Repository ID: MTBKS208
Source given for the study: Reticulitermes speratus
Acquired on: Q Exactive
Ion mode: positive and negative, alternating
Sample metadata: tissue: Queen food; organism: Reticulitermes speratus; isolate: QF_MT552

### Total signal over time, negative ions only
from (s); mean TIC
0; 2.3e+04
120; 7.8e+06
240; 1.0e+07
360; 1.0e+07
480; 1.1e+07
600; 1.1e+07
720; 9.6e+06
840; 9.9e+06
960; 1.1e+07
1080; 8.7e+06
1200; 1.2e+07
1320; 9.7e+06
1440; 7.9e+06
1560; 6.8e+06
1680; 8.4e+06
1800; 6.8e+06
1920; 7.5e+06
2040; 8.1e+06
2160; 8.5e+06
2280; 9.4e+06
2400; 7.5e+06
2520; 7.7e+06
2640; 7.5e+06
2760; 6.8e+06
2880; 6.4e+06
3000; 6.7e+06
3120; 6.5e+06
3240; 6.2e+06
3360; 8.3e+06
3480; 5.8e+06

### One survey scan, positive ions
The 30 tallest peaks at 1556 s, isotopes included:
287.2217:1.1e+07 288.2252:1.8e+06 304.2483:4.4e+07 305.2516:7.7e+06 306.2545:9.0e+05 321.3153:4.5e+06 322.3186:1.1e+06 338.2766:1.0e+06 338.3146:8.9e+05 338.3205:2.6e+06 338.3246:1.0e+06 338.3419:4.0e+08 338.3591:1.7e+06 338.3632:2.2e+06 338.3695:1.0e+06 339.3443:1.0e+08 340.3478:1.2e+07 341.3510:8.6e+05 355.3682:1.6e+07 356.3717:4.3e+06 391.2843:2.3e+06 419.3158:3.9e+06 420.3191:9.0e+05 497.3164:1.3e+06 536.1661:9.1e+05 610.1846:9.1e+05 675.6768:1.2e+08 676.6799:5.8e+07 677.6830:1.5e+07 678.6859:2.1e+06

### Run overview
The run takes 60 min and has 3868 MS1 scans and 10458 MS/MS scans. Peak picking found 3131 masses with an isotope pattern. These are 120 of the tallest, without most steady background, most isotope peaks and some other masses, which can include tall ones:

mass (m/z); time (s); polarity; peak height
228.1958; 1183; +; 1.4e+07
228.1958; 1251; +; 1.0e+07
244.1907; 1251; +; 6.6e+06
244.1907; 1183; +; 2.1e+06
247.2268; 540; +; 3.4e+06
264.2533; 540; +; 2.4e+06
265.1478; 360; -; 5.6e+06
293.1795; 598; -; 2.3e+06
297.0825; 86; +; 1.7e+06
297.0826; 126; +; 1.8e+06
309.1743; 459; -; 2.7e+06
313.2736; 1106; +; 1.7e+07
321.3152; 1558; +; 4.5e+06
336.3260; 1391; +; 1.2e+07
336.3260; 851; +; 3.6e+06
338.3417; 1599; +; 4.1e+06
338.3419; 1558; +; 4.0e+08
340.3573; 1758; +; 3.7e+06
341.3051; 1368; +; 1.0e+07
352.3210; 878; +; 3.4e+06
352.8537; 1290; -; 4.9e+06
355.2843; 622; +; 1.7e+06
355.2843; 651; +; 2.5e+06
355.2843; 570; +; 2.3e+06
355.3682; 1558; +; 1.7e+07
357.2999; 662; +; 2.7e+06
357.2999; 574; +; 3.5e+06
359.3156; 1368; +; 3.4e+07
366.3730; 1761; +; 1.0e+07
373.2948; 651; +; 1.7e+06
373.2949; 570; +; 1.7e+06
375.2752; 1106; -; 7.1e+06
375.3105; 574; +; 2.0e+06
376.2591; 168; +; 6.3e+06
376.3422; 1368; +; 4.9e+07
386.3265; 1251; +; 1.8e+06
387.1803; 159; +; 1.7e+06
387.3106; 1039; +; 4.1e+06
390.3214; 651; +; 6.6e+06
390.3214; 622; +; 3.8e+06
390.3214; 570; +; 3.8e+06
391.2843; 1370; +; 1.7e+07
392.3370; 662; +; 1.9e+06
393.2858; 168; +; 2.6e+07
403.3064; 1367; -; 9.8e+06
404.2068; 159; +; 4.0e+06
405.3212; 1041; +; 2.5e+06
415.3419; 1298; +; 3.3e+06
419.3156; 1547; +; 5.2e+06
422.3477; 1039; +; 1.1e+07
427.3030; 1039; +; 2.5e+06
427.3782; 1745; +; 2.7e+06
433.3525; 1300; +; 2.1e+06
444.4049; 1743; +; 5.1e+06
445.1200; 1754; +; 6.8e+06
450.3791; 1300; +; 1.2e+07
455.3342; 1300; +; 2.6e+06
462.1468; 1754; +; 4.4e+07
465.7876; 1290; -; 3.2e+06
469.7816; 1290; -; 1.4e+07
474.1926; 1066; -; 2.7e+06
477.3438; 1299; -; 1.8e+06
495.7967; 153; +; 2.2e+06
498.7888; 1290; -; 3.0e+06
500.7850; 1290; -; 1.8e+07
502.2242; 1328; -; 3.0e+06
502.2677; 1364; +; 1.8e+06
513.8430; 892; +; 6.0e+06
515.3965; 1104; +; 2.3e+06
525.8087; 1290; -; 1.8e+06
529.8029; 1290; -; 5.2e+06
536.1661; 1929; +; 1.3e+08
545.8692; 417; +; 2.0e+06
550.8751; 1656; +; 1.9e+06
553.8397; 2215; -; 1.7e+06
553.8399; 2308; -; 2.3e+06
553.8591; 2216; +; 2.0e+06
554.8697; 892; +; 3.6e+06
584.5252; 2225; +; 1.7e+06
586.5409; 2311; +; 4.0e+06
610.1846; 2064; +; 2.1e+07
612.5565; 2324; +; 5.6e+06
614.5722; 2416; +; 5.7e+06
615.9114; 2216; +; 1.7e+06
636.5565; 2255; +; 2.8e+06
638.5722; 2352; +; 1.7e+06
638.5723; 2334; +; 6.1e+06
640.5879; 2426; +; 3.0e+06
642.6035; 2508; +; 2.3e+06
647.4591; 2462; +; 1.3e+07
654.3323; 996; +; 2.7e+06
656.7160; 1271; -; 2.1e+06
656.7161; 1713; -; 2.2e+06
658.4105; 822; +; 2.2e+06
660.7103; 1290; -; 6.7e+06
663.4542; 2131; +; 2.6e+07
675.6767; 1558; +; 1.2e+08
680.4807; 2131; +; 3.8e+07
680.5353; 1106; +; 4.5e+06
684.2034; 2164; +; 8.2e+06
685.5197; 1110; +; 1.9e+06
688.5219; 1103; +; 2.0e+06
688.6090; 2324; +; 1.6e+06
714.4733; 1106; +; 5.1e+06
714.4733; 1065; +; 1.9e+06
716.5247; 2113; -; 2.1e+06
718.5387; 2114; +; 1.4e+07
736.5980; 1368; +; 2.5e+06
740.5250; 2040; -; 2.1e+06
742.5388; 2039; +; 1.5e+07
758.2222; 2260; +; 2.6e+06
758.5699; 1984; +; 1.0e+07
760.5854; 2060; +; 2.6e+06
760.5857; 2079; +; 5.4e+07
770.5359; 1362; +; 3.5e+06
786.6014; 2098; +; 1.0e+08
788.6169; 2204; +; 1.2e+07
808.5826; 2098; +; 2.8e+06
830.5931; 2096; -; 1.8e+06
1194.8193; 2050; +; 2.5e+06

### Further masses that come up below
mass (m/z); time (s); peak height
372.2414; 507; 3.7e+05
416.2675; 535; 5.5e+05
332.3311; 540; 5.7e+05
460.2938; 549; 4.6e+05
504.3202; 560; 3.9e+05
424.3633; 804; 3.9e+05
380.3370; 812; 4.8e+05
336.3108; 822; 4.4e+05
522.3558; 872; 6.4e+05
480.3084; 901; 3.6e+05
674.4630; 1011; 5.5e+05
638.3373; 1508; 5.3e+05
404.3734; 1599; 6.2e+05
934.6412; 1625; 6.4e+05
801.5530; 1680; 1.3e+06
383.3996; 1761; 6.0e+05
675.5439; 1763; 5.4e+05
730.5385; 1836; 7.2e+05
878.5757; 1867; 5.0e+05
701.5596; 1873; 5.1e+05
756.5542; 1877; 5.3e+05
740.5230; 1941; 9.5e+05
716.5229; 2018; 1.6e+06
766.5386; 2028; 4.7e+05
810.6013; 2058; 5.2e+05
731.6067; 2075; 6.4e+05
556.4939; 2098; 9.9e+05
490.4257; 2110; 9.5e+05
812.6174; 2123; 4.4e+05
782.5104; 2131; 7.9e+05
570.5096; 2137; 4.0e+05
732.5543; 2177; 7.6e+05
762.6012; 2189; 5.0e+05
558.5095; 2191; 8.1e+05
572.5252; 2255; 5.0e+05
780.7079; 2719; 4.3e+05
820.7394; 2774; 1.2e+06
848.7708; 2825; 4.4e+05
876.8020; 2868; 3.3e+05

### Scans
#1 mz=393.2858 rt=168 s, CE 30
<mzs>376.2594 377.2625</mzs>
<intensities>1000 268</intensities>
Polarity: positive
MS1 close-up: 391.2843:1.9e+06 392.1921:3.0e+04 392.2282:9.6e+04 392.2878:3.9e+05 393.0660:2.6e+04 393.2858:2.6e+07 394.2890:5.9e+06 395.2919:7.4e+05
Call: Tentatively CC(C)(C)C(=O)Nc1cc(NC(=O)C(C)(C)C)cc(NC(=O)C(C)(C)C)c1 (C21H33N3O3, [M+NH4]+). Confidence 0.65.
Chance of each structure for C21H33N3O3 [M+NH4]+: CC(C)(C)C(=O)Nc1cc(NC(=O)C(C)(C)C)cc(NC(=O)C(C)(C)C)c1 0.65 | N-[3,5-bis(2-methylbutanoylamino)phenyl]-2-methylbutanamide, CCC(C)C(=O)Nc1cc(NC(=O)C(C)CC)cc(NC(=O)C(C)CC)c1 0.05 | none of these 0.30

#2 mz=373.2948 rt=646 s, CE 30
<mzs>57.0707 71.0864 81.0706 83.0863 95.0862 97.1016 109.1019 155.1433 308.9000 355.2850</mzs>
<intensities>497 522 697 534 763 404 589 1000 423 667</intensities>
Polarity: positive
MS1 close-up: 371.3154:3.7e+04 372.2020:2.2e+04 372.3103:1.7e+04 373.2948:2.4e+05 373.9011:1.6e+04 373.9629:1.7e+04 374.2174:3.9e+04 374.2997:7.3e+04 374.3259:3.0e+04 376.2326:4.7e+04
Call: Likely the lipid MG 18:1;O (C21H40O5, [M+H]+). Confidence 0.86.

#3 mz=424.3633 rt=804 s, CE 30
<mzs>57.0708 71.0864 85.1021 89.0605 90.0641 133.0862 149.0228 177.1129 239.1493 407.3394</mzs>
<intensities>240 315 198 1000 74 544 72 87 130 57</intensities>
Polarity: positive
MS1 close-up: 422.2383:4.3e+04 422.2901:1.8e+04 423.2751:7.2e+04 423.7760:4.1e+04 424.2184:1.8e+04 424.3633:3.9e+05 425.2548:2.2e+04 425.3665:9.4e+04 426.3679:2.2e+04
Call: [M+NH4]+ of C22H46O6; a weak lead is Laureth-5, CCCCCCCCCCCCOCCOCCOCCOCCOCCO or something close to it. Confidence 0.68. Likely class: Organooxygen compounds.

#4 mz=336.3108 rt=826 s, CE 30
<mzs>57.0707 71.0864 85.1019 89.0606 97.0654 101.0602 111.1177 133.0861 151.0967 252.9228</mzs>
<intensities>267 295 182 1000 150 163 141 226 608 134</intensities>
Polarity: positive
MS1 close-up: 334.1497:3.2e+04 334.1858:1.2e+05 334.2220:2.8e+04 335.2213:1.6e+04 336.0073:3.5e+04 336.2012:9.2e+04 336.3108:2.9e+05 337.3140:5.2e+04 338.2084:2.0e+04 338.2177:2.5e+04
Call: Likely Triethylene Glycol Monododecyl Ether, CCCCCCCCCCCCOCCOCCOCCO or a close isomer (C18H38O4, [M+NH4]+). Confidence 0.75.

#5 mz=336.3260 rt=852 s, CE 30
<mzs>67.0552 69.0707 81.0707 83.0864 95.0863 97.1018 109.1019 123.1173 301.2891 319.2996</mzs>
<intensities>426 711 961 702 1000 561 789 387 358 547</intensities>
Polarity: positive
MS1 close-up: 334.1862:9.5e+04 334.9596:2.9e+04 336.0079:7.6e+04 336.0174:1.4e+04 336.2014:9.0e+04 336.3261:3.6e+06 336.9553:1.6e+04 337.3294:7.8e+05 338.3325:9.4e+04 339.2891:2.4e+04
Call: A weak lead: FA 22:2 amide, C22H41NO, [M+H]+. Confidence 0.92.

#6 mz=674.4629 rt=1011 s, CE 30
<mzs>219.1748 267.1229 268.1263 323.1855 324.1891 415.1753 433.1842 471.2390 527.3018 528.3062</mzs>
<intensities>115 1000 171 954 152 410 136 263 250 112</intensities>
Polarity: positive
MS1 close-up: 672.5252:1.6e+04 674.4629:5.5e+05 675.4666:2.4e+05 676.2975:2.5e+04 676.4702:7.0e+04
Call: Likely CC(C)(C)c1cc(CCC(=O)OCC(CO)(CO)COC(=O)CCc2cc(C(C)(C)C)c(O)c(C(C)(C)C)c2)cc(C(C)(C)C)c1O (C39H60O8, [M+NH4]+). Confidence 0.75. Likely class: Benzene and substituted derivatives.
Chance of each structure for C39H60O8 [M+NH4]+: CC(C)(C)c1cc(CCC(=O)OCC(CO)(CO)COC(=O)CCc2cc(C(C)(C)C)c(O)c(C(C)(C)C)c2)cc(C(C)(C)C)c1O 0.75 | none of these 0.25

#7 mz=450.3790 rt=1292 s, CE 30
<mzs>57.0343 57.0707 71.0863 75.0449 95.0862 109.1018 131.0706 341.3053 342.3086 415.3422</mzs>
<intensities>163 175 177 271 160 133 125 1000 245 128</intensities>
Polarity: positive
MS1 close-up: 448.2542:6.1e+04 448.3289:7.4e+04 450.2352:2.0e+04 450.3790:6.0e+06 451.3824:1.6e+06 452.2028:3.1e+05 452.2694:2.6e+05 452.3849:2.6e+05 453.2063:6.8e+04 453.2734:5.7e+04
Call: [M+NH4]+ of C24H48O6; a weak lead is 3-(2,3-Dihydroxypropoxy)-2-hydroxypropyl stearate, CCCCCCCCCCCCCCCCCC(=O)OCC(O)COCC(O)CO or something close to it. Confidence 0.52.
Chance of each structure for C24H48O6 [M+NH4]+: 3-(2,3-Dihydroxypropoxy)-2-hydroxypropyl stearate, CCCCCCCCCCCCCCCCCC(=O)OCC(O)COCC(O)CO 0.44 | CCCCCCCCCCCCCCCCCC(=O)OC(CO)COCC(O)CO 0.09 | CC(C)CCCCCCCCCCCCCCC(=O)OCC(O)COCC(O)CO 0.05 | [2-(2,3-dihydroxypropoxy)-3-hydroxypropyl] octadecanoate, CCCCCCCCCCCCCCCCCC(=O)OCC(CO)OCC(O)CO 0.03 | none of these 0.39

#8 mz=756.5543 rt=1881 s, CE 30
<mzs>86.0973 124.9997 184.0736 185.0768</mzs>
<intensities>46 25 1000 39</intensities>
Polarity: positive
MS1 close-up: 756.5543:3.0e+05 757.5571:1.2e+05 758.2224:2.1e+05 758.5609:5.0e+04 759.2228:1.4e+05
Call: [M+H]+ of PC 34:3, C42H78NO8P (rule-based lipid annotation). Sum composition; the individual chains are not resolved.

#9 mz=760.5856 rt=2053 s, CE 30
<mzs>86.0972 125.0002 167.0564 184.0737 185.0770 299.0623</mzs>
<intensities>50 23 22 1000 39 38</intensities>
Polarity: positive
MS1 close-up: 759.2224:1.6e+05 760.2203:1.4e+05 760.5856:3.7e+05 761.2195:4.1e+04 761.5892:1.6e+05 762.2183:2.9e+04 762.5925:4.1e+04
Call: Fragments are those of a phosphatidylcholine. Mass fits PC 34:1, C42H82NO8P, as [M+H]+.

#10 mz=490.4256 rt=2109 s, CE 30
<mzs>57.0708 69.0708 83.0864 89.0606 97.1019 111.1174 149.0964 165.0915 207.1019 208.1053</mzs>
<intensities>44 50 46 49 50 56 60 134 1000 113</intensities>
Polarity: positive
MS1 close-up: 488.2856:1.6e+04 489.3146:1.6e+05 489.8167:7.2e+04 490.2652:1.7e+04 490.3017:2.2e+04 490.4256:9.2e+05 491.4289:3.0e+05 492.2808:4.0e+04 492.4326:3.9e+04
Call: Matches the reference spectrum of alpha-TOCHOPHERYL ACETATE. Formula C31H52O3, ion [M+NH4]+, structure CC(=O)Oc1c(C)c(C)c2c(c1C)CCC(C)(CCCC(C)CCCC(C)CCCC(C)C)O2. Chain, branch and double-bond positions are not determined.

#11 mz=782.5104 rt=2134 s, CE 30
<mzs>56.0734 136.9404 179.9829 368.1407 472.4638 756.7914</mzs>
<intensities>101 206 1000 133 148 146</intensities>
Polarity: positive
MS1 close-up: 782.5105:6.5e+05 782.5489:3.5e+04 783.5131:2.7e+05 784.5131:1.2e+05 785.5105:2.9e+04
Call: Likely the lipid PE 36:2 (C41H78NO8P, [M+K]+). Another ion of the same compound would help confirm this. Confidence 0.76.

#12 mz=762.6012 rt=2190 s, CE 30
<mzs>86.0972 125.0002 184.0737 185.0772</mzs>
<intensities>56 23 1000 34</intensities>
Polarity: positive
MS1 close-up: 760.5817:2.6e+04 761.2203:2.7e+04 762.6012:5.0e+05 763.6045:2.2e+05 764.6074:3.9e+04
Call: Lipid: PC 34:0 (C42H84NO8P, [M+H]+).

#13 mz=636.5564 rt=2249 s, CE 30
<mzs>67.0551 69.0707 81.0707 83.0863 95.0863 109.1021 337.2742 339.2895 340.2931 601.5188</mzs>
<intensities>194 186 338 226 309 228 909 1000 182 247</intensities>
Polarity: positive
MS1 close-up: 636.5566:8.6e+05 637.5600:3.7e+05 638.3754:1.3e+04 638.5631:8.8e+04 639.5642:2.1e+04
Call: DG 18:1_18:2, C39H70O5, [M+NH4]+; diacylglycerol by its class-specific fragments.

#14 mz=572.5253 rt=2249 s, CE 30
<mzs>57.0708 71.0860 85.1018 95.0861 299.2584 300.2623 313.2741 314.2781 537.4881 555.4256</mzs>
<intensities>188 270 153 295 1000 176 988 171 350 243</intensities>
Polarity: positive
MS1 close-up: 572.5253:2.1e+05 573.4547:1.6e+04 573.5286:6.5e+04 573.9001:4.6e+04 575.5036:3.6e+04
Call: Peaks explained: 537.4881 C34H65O4+, 313.2741 C19H37O3+, 299.2584 C18H35O3+. Lipid: DG 15:0_16:0 (C34H66O5, [M+NH4]+). The spectrum gives chain length, not branching or attachment site.

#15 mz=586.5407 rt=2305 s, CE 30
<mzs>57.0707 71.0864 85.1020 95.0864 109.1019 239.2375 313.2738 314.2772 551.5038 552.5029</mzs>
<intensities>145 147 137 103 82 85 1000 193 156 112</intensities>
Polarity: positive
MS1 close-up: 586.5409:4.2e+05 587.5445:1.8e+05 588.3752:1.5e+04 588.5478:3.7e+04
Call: [M+NH4]+ of DG 16:0_16:0, C35H68O5 (rule-based lipid annotation). Branching and the place of the chain on the backbone are not determined.

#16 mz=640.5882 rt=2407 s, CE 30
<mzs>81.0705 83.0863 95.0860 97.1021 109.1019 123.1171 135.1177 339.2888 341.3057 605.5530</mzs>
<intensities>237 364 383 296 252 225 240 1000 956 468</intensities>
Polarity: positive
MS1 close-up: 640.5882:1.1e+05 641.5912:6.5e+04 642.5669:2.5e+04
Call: Peaks explained: 605.5530 C39H73O4+, 341.3057 C21H41O3+, 95.0860 C7H11+. The fragments point to diacylglycerol: DG 18:0_18:1, C39H74O5, [M+NH4]+.

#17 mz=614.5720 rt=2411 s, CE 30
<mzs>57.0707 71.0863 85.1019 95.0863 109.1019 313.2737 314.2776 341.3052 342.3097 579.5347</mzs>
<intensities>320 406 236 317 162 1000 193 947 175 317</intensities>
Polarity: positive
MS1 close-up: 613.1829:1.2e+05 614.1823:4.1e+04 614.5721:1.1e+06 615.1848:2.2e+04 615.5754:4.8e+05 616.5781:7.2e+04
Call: Lipid: DG 16:0_18:0 (C37H72O5, [M+NH4]+).

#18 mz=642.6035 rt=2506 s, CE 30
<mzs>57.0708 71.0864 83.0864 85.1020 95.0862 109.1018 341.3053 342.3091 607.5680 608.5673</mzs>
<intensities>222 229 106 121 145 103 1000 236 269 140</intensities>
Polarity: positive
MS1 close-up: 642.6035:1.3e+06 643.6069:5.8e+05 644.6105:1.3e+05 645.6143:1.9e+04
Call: [M+NH4]+ of DG 18:0_18:0, C39H76O5 (rule-based lipid annotation). The spectrum gives chain length, not branching or attachment site.

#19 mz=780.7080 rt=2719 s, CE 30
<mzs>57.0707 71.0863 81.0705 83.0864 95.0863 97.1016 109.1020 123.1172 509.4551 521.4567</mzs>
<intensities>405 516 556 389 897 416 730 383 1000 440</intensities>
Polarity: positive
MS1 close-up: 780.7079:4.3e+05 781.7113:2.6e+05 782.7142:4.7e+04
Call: Fragments: 109.1020 C8H13+, 95.0863 C7H11+, 81.0705 C6H9+. triacylglycerol; TG 45:1; C48H90O6; [M+NH4]+.

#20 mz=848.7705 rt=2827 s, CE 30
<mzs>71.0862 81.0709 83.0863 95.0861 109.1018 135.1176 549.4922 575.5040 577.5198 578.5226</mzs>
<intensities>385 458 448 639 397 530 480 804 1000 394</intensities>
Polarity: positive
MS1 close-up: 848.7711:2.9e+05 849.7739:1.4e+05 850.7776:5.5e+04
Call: Fragments: 577.5198 C37H69O4+, 575.5040 C37H67O4+. Level 3: TG 50:2 | C53H98O6 | [M+NH4]+. Sum composition; the individual chains are not resolved.

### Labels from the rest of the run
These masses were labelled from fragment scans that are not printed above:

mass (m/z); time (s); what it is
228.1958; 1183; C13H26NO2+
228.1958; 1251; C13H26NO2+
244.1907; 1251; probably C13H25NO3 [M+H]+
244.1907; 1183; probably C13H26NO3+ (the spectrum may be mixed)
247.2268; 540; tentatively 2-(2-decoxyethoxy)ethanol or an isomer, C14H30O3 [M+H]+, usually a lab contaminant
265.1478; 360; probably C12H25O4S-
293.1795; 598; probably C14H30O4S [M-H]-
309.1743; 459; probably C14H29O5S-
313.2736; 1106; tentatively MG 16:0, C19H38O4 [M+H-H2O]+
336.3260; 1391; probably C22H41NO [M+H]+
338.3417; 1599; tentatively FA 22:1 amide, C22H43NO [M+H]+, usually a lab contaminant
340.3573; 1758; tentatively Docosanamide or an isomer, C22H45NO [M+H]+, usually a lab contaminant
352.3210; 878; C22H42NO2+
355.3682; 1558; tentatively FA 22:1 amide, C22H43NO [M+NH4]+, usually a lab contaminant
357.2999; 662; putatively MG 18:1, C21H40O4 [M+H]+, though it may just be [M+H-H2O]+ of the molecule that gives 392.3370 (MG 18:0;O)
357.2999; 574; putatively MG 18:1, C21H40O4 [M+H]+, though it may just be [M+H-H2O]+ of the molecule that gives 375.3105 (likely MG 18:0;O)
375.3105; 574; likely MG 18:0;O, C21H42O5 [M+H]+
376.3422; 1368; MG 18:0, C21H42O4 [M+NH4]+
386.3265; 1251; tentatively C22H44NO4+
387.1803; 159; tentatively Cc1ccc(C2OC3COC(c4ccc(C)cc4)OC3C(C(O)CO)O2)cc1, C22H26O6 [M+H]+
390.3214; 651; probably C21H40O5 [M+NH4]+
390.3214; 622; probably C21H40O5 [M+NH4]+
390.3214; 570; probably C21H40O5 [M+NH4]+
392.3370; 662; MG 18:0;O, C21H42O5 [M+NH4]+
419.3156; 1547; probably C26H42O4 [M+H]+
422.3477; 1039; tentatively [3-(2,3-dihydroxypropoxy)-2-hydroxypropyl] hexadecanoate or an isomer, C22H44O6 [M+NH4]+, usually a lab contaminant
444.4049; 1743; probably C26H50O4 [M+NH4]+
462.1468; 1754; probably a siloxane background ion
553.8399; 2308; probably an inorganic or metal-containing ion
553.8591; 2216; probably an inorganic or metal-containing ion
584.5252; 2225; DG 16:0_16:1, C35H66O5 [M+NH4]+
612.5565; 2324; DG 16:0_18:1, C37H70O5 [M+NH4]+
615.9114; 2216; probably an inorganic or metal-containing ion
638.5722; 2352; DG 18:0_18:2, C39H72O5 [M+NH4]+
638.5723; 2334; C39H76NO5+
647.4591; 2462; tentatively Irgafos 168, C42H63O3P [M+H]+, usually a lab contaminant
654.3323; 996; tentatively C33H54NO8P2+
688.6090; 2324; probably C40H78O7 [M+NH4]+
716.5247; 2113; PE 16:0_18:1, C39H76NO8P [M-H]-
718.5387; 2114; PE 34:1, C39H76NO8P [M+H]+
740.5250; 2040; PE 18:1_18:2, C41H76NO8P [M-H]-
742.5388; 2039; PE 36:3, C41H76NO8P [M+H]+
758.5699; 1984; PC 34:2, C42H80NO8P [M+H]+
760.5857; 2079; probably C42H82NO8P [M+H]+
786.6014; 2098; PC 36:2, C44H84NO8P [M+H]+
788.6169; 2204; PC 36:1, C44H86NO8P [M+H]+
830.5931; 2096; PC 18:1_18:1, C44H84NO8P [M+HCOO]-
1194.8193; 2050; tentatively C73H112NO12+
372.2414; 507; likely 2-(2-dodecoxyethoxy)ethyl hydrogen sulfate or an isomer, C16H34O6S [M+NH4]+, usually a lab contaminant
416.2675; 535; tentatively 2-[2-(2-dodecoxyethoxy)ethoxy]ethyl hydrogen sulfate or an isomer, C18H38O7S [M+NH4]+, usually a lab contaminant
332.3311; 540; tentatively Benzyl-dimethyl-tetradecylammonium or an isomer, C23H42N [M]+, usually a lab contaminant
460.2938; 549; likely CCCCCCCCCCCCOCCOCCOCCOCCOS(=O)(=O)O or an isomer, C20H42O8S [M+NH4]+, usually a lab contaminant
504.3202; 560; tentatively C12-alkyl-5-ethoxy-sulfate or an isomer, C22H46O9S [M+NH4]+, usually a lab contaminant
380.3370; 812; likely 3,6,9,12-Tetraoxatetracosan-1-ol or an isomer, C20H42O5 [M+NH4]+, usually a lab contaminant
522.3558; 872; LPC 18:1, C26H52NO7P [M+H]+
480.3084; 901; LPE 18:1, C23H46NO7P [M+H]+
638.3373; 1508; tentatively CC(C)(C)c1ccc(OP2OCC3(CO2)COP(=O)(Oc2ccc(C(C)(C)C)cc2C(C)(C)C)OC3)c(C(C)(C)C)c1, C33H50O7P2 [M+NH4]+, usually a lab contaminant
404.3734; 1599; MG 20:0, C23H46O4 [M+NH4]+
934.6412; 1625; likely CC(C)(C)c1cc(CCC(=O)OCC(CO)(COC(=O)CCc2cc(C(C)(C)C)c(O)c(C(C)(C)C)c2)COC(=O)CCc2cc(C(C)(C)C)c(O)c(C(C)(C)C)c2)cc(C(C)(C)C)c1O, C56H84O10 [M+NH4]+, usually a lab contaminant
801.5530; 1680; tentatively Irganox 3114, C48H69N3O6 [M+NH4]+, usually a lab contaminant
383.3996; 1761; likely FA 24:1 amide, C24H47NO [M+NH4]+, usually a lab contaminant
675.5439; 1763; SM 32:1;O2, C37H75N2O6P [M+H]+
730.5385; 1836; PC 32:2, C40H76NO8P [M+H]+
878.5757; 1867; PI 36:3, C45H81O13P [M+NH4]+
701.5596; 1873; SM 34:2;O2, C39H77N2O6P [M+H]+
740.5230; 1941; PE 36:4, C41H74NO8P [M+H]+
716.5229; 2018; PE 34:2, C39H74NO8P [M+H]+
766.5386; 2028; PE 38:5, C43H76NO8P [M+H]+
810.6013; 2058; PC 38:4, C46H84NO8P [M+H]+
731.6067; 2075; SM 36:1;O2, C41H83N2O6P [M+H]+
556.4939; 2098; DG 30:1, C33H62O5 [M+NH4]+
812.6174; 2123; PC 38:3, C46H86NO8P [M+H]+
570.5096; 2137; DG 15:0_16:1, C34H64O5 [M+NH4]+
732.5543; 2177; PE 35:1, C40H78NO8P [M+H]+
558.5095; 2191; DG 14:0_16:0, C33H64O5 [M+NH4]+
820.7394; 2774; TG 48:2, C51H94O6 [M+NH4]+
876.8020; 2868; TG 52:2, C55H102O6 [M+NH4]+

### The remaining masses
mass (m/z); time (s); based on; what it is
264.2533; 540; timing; probably [M+NH4]+ of the molecule that gives 247.2268 (tentatively 2-(2-decoxyethoxy)ethanol or an isomer), usually a lab contaminant
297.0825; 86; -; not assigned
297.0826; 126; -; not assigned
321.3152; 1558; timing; probably [M+H-NH3]+ of the molecule that gives 355.3682 (tentatively FA 22:1 amide), usually a lab contaminant
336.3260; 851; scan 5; tentatively FA 22:2 amide, C22H41NO [M+H]+, usually a lab contaminant
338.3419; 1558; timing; probably [M+H]+ of the molecule that gives 355.3682 (tentatively FA 22:1 amide), usually a lab contaminant
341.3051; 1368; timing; probably [M+H-H2O]+ of the molecule that gives 376.3422 (MG 18:0)
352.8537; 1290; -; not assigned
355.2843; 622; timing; probably [M+H-H2O]+ of the molecule that gives 390.3214 (C21H40O5)
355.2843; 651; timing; probably [M+H-H2O]+ of the molecule that gives 373.2948 (likely MG 18:1;O)
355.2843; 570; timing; probably [M+H-H2O]+ of the molecule that gives 390.3214 (C21H40O5)
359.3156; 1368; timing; probably [M+H]+ of the molecule that gives 376.3422 (MG 18:0)
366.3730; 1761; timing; probably [M+H]+ of the molecule that gives 383.3996 (likely FA 24:1 amide), usually a lab contaminant
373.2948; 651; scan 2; likely MG 18:1;O, C21H40O5 [M+H]+
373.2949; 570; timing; probably [M+H]+ of the molecule that gives 390.3214 (C21H40O5)
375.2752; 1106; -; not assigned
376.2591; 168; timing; probably [M+H]+ of the molecule that gives 393.2858 (C21H33N3O3), usually a lab contaminant
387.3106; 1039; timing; probably [M+H-H2O]+ of the molecule that gives 422.3477 (C22H44O6), usually a lab contaminant
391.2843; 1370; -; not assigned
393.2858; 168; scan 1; tentatively CC(C)(C)C(=O)Nc1cc(NC(=O)C(C)(C)C)cc(NC(=O)C(C)(C)C)c1, C21H33N3O3 [M+NH4]+, usually a lab contaminant
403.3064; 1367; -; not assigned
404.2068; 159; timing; probably [M+NH4]+ of the molecule that gives 387.1803 (C22H26O6)
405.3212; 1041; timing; probably [M+H]+ of the molecule that gives 422.3477 (C22H44O6), usually a lab contaminant
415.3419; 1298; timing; probably [M+H-H2O]+ of the molecule that gives 450.3791 (C24H48O6), usually a lab contaminant
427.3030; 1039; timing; probably [M+Na]+ of the molecule that gives 422.3477 (C22H44O6), usually a lab contaminant
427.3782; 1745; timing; probably [M+H]+ of the molecule that gives 444.4049 (C26H50O4)
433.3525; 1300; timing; probably [M+H]+ of the molecule that gives 450.3791 (C24H48O6), usually a lab contaminant
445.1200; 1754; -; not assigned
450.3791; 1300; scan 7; tentatively 3-(2,3-Dihydroxypropoxy)-2-hydroxypropyl stearate or an isomer, C24H48O6 [M+NH4]+, usually a lab contaminant
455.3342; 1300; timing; probably [M+Na]+ of the molecule that gives 450.3791 (C24H48O6), usually a lab contaminant
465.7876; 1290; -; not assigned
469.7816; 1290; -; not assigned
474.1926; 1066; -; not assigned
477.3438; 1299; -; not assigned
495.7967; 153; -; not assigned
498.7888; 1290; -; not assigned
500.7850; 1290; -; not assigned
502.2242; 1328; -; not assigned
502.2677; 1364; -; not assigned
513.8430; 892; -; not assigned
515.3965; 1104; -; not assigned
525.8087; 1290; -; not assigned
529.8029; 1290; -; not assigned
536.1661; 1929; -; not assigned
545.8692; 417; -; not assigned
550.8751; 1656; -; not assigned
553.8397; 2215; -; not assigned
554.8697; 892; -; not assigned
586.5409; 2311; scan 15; DG 16:0_16:0, C35H68O5 [M+NH4]+
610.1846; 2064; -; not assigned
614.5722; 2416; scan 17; DG 16:0_18:0, C37H72O5 [M+NH4]+
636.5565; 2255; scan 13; DG 18:1_18:2, C39H70O5 [M+NH4]+
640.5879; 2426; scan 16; DG 18:0_18:1, C39H74O5 [M+NH4]+
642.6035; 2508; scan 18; DG 18:0_18:0, C39H76O5 [M+NH4]+
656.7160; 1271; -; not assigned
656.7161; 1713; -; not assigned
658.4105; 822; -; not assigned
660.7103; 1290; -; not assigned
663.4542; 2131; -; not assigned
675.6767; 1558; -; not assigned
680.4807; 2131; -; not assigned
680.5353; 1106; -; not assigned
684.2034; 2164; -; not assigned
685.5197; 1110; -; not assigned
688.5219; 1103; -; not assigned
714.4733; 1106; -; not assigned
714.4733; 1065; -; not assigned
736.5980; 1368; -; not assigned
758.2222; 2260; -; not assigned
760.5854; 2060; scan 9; PC 34:1, C42H82NO8P [M+H]+
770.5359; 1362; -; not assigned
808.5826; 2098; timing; probably [M+Na]+ of the molecule that gives 786.6014 (PC 36:2)
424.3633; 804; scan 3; tentatively Laureth-5 or an isomer, C22H46O6 [M+NH4]+, usually a lab contaminant
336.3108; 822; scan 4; likely Triethylene Glycol Monododecyl Ether or an isomer, C18H38O4 [M+NH4]+, usually a lab contaminant
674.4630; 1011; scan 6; likely CC(C)(C)c1cc(CCC(=O)OCC(CO)(CO)COC(=O)CCc2cc(C(C)(C)C)c(O)c(C(C)(C)C)c2)cc(C(C)(C)C)c1O, C39H60O8 [M+NH4]+, usually a lab contaminant
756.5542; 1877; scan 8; PC 34:3, C42H78NO8P [M+H]+
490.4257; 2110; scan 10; putatively alpha-TOCHOPHERYL ACETATE or an isomer, C31H52O3 [M+NH4]+
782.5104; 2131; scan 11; likely PE 36:2, C41H78NO8P [M+K]+
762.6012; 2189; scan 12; PC 34:0, C42H84NO8P [M+H]+
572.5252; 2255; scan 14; DG 15:0_16:0, C34H66O5 [M+NH4]+
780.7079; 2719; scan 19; TG 45:1, C48H90O6 [M+NH4]+
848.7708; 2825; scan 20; TG 50:2, C53H98O6 [M+NH4]+

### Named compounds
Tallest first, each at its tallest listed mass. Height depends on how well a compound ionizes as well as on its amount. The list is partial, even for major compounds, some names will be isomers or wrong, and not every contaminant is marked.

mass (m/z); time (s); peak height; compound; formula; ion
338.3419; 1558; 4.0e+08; tentatively FA 22:1 amide, usually a lab contaminant; C22H43NO; probably [M+H]+
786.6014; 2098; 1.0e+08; PC 36:2; C44H84NO8P; [M+H]+
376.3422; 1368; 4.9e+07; MG 18:0; C21H42O4; [M+NH4]+
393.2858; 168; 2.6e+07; tentatively CC(C)(C)C(=O)Nc1cc(NC(=O)C(C)(C)C)cc(NC(=O)C(C)(C)C)c1, usually a lab contaminant; C21H33N3O3; [M+NH4]+
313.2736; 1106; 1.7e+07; tentatively MG 16:0; C19H38O4; [M+H-H2O]+
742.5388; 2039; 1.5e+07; PE 36:3; C41H76NO8P; [M+H]+
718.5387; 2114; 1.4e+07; PE 34:1; C39H76NO8P; [M+H]+
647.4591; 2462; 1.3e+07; tentatively Irgafos 168, usually a lab contaminant; C42H63O3P; [M+H]+
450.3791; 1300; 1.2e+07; tentatively 3-(2,3-Dihydroxypropoxy)-2-hydroxypropyl stearate or an isomer, usually a lab contaminant; C24H48O6; [M+NH4]+
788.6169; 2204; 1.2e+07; PC 36:1; C44H86NO8P; [M+H]+
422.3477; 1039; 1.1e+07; tentatively [3-(2,3-dihydroxypropoxy)-2-hydroxypropyl] hexadecanoate or an isomer, usually a lab contaminant; C22H44O6; [M+NH4]+
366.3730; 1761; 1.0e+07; likely FA 24:1 amide, usually a lab contaminant; C24H47NO; probably [M+H]+
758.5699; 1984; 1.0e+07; PC 34:2; C42H80NO8P; [M+H]+
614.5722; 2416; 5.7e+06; DG 16:0_18:0; C37H72O5; [M+NH4]+
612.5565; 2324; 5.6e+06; DG 16:0_18:1; C37H70O5; [M+NH4]+
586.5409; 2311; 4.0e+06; DG 16:0_16:0; C35H68O5; [M+NH4]+
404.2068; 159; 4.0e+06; tentatively Cc1ccc(C2OC3COC(c4ccc(C)cc4)OC3C(C(O)CO)O2)cc1; C22H26O6; probably [M+NH4]+
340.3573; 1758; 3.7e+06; tentatively Docosanamide or an isomer, usually a lab contaminant; C22H45NO; [M+H]+
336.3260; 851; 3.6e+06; tentatively FA 22:2 amide, usually a lab contaminant; C22H41NO; [M+H]+
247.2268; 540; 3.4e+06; tentatively 2-(2-decoxyethoxy)ethanol or an isomer, usually a lab contaminant; C14H30O3; [M+H]+
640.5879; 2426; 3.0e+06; DG 18:0_18:1; C39H74O5; [M+NH4]+
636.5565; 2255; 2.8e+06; DG 18:1_18:2; C39H70O5; [M+NH4]+
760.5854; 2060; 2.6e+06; PC 34:1; C42H82NO8P; [M+H]+
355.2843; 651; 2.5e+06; likely MG 18:1;O; C21H40O5; probably [M+H-H2O]+
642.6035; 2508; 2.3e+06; DG 18:0_18:0; C39H76O5; [M+NH4]+
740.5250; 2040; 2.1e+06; PE 18:1_18:2; C41H76NO8P; [M-H]-
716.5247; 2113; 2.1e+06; PE 16:0_18:1; C39H76NO8P; [M-H]-
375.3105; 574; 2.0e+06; likely MG 18:0;O; C21H42O5; [M+H]+
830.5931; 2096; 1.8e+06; PC 18:1_18:1; C44H84NO8P; [M+HCOO]-
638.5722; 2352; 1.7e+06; DG 18:0_18:2; C39H72O5; [M+NH4]+
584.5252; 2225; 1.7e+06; DG 16:0_16:1; C35H66O5; [M+NH4]+
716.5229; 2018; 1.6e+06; PE 34:2; C39H74NO8P; [M+H]+
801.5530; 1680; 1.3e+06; tentatively Irganox 3114, usually a lab contaminant; C48H69N3O6; [M+NH4]+
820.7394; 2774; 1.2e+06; TG 48:2; C51H94O6; [M+NH4]+
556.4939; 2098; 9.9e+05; DG 30:1; C33H62O5; [M+NH4]+
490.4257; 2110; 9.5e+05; putatively alpha-TOCHOPHERYL ACETATE or an isomer; C31H52O3; [M+NH4]+
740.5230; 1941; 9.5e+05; PE 36:4; C41H74NO8P; [M+H]+
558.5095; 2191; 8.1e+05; DG 14:0_16:0; C33H64O5; [M+NH4]+
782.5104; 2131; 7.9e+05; likely PE 36:2; C41H78NO8P; [M+K]+
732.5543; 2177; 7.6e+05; PE 35:1; C40H78NO8P; [M+H]+
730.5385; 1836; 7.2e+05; PC 32:2; C40H76NO8P; [M+H]+
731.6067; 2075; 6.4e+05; SM 36:1;O2; C41H83N2O6P; [M+H]+
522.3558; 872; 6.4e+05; LPC 18:1; C26H52NO7P; [M+H]+
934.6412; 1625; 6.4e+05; likely CC(C)(C)c1cc(CCC(=O)OCC(CO)(COC(=O)CCc2cc(C(C)(C)C)c(O)c(C(C)(C)C)c2)COC(=O)CCc2cc(C(C)(C)C)c(O)c(C(C)(C)C)c2)cc(C(C)(C)C)c1O, usually a lab contaminant; C56H84O10; [M+NH4]+
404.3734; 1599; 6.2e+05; MG 20:0; C23H46O4; [M+NH4]+
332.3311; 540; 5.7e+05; tentatively Benzyl-dimethyl-tetradecylammonium or an isomer, usually a lab contaminant; C23H42N; [M]+
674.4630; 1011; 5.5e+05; likely CC(C)(C)c1cc(CCC(=O)OCC(CO)(CO)COC(=O)CCc2cc(C(C)(C)C)c(O)c(C(C)(C)C)c2)cc(C(C)(C)C)c1O, usually a lab contaminant; C39H60O8; [M+NH4]+
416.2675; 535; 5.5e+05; tentatively 2-[2-(2-dodecoxyethoxy)ethoxy]ethyl hydrogen sulfate or an isomer, usually a lab contaminant; C18H38O7S; [M+NH4]+
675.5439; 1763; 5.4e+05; SM 32:1;O2; C37H75N2O6P; [M+H]+
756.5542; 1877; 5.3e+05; PC 34:3; C42H78NO8P; [M+H]+
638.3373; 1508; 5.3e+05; tentatively CC(C)(C)c1ccc(OP2OCC3(CO2)COP(=O)(Oc2ccc(C(C)(C)C)cc2C(C)(C)C)OC3)c(C(C)(C)C)c1, usually a lab contaminant; C33H50O7P2; [M+NH4]+
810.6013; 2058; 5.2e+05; PC 38:4; C46H84NO8P; [M+H]+
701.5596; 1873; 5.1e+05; SM 34:2;O2; C39H77N2O6P; [M+H]+
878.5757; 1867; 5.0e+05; PI 36:3; C45H81O13P; [M+NH4]+
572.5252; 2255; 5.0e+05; DG 15:0_16:0; C34H66O5; [M+NH4]+
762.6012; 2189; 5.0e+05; PC 34:0; C42H84NO8P; [M+H]+
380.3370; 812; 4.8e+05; likely 3,6,9,12-Tetraoxatetracosan-1-ol or an isomer, usually a lab contaminant; C20H42O5; [M+NH4]+
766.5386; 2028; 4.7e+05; PE 38:5; C43H76NO8P; [M+H]+
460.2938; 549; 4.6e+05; likely CCCCCCCCCCCCOCCOCCOCCOCCOS(=O)(=O)O or an isomer, usually a lab contaminant; C20H42O8S; [M+NH4]+
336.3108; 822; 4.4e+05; likely Triethylene Glycol Monododecyl Ether or an isomer, usually a lab contaminant; C18H38O4; [M+NH4]+
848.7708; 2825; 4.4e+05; TG 50:2; C53H98O6; [M+NH4]+
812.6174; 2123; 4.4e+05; PC 38:3; C46H86NO8P; [M+H]+
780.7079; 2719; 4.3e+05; TG 45:1; C48H90O6; [M+NH4]+
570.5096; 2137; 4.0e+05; DG 15:0_16:1; C34H64O5; [M+NH4]+
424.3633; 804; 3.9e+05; tentatively Laureth-5 or an isomer, usually a lab contaminant; C22H46O6; [M+NH4]+
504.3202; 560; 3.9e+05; tentatively C12-alkyl-5-ethoxy-sulfate or an isomer, usually a lab contaminant; C22H46O9S; [M+NH4]+
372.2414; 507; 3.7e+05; likely 2-(2-dodecoxyethoxy)ethyl hydrogen sulfate or an isomer, usually a lab contaminant; C16H34O6S; [M+NH4]+
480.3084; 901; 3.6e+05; LPE 18:1; C23H46NO7P; [M+H]+
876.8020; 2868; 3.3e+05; TG 52:2; C55H102O6; [M+NH4]+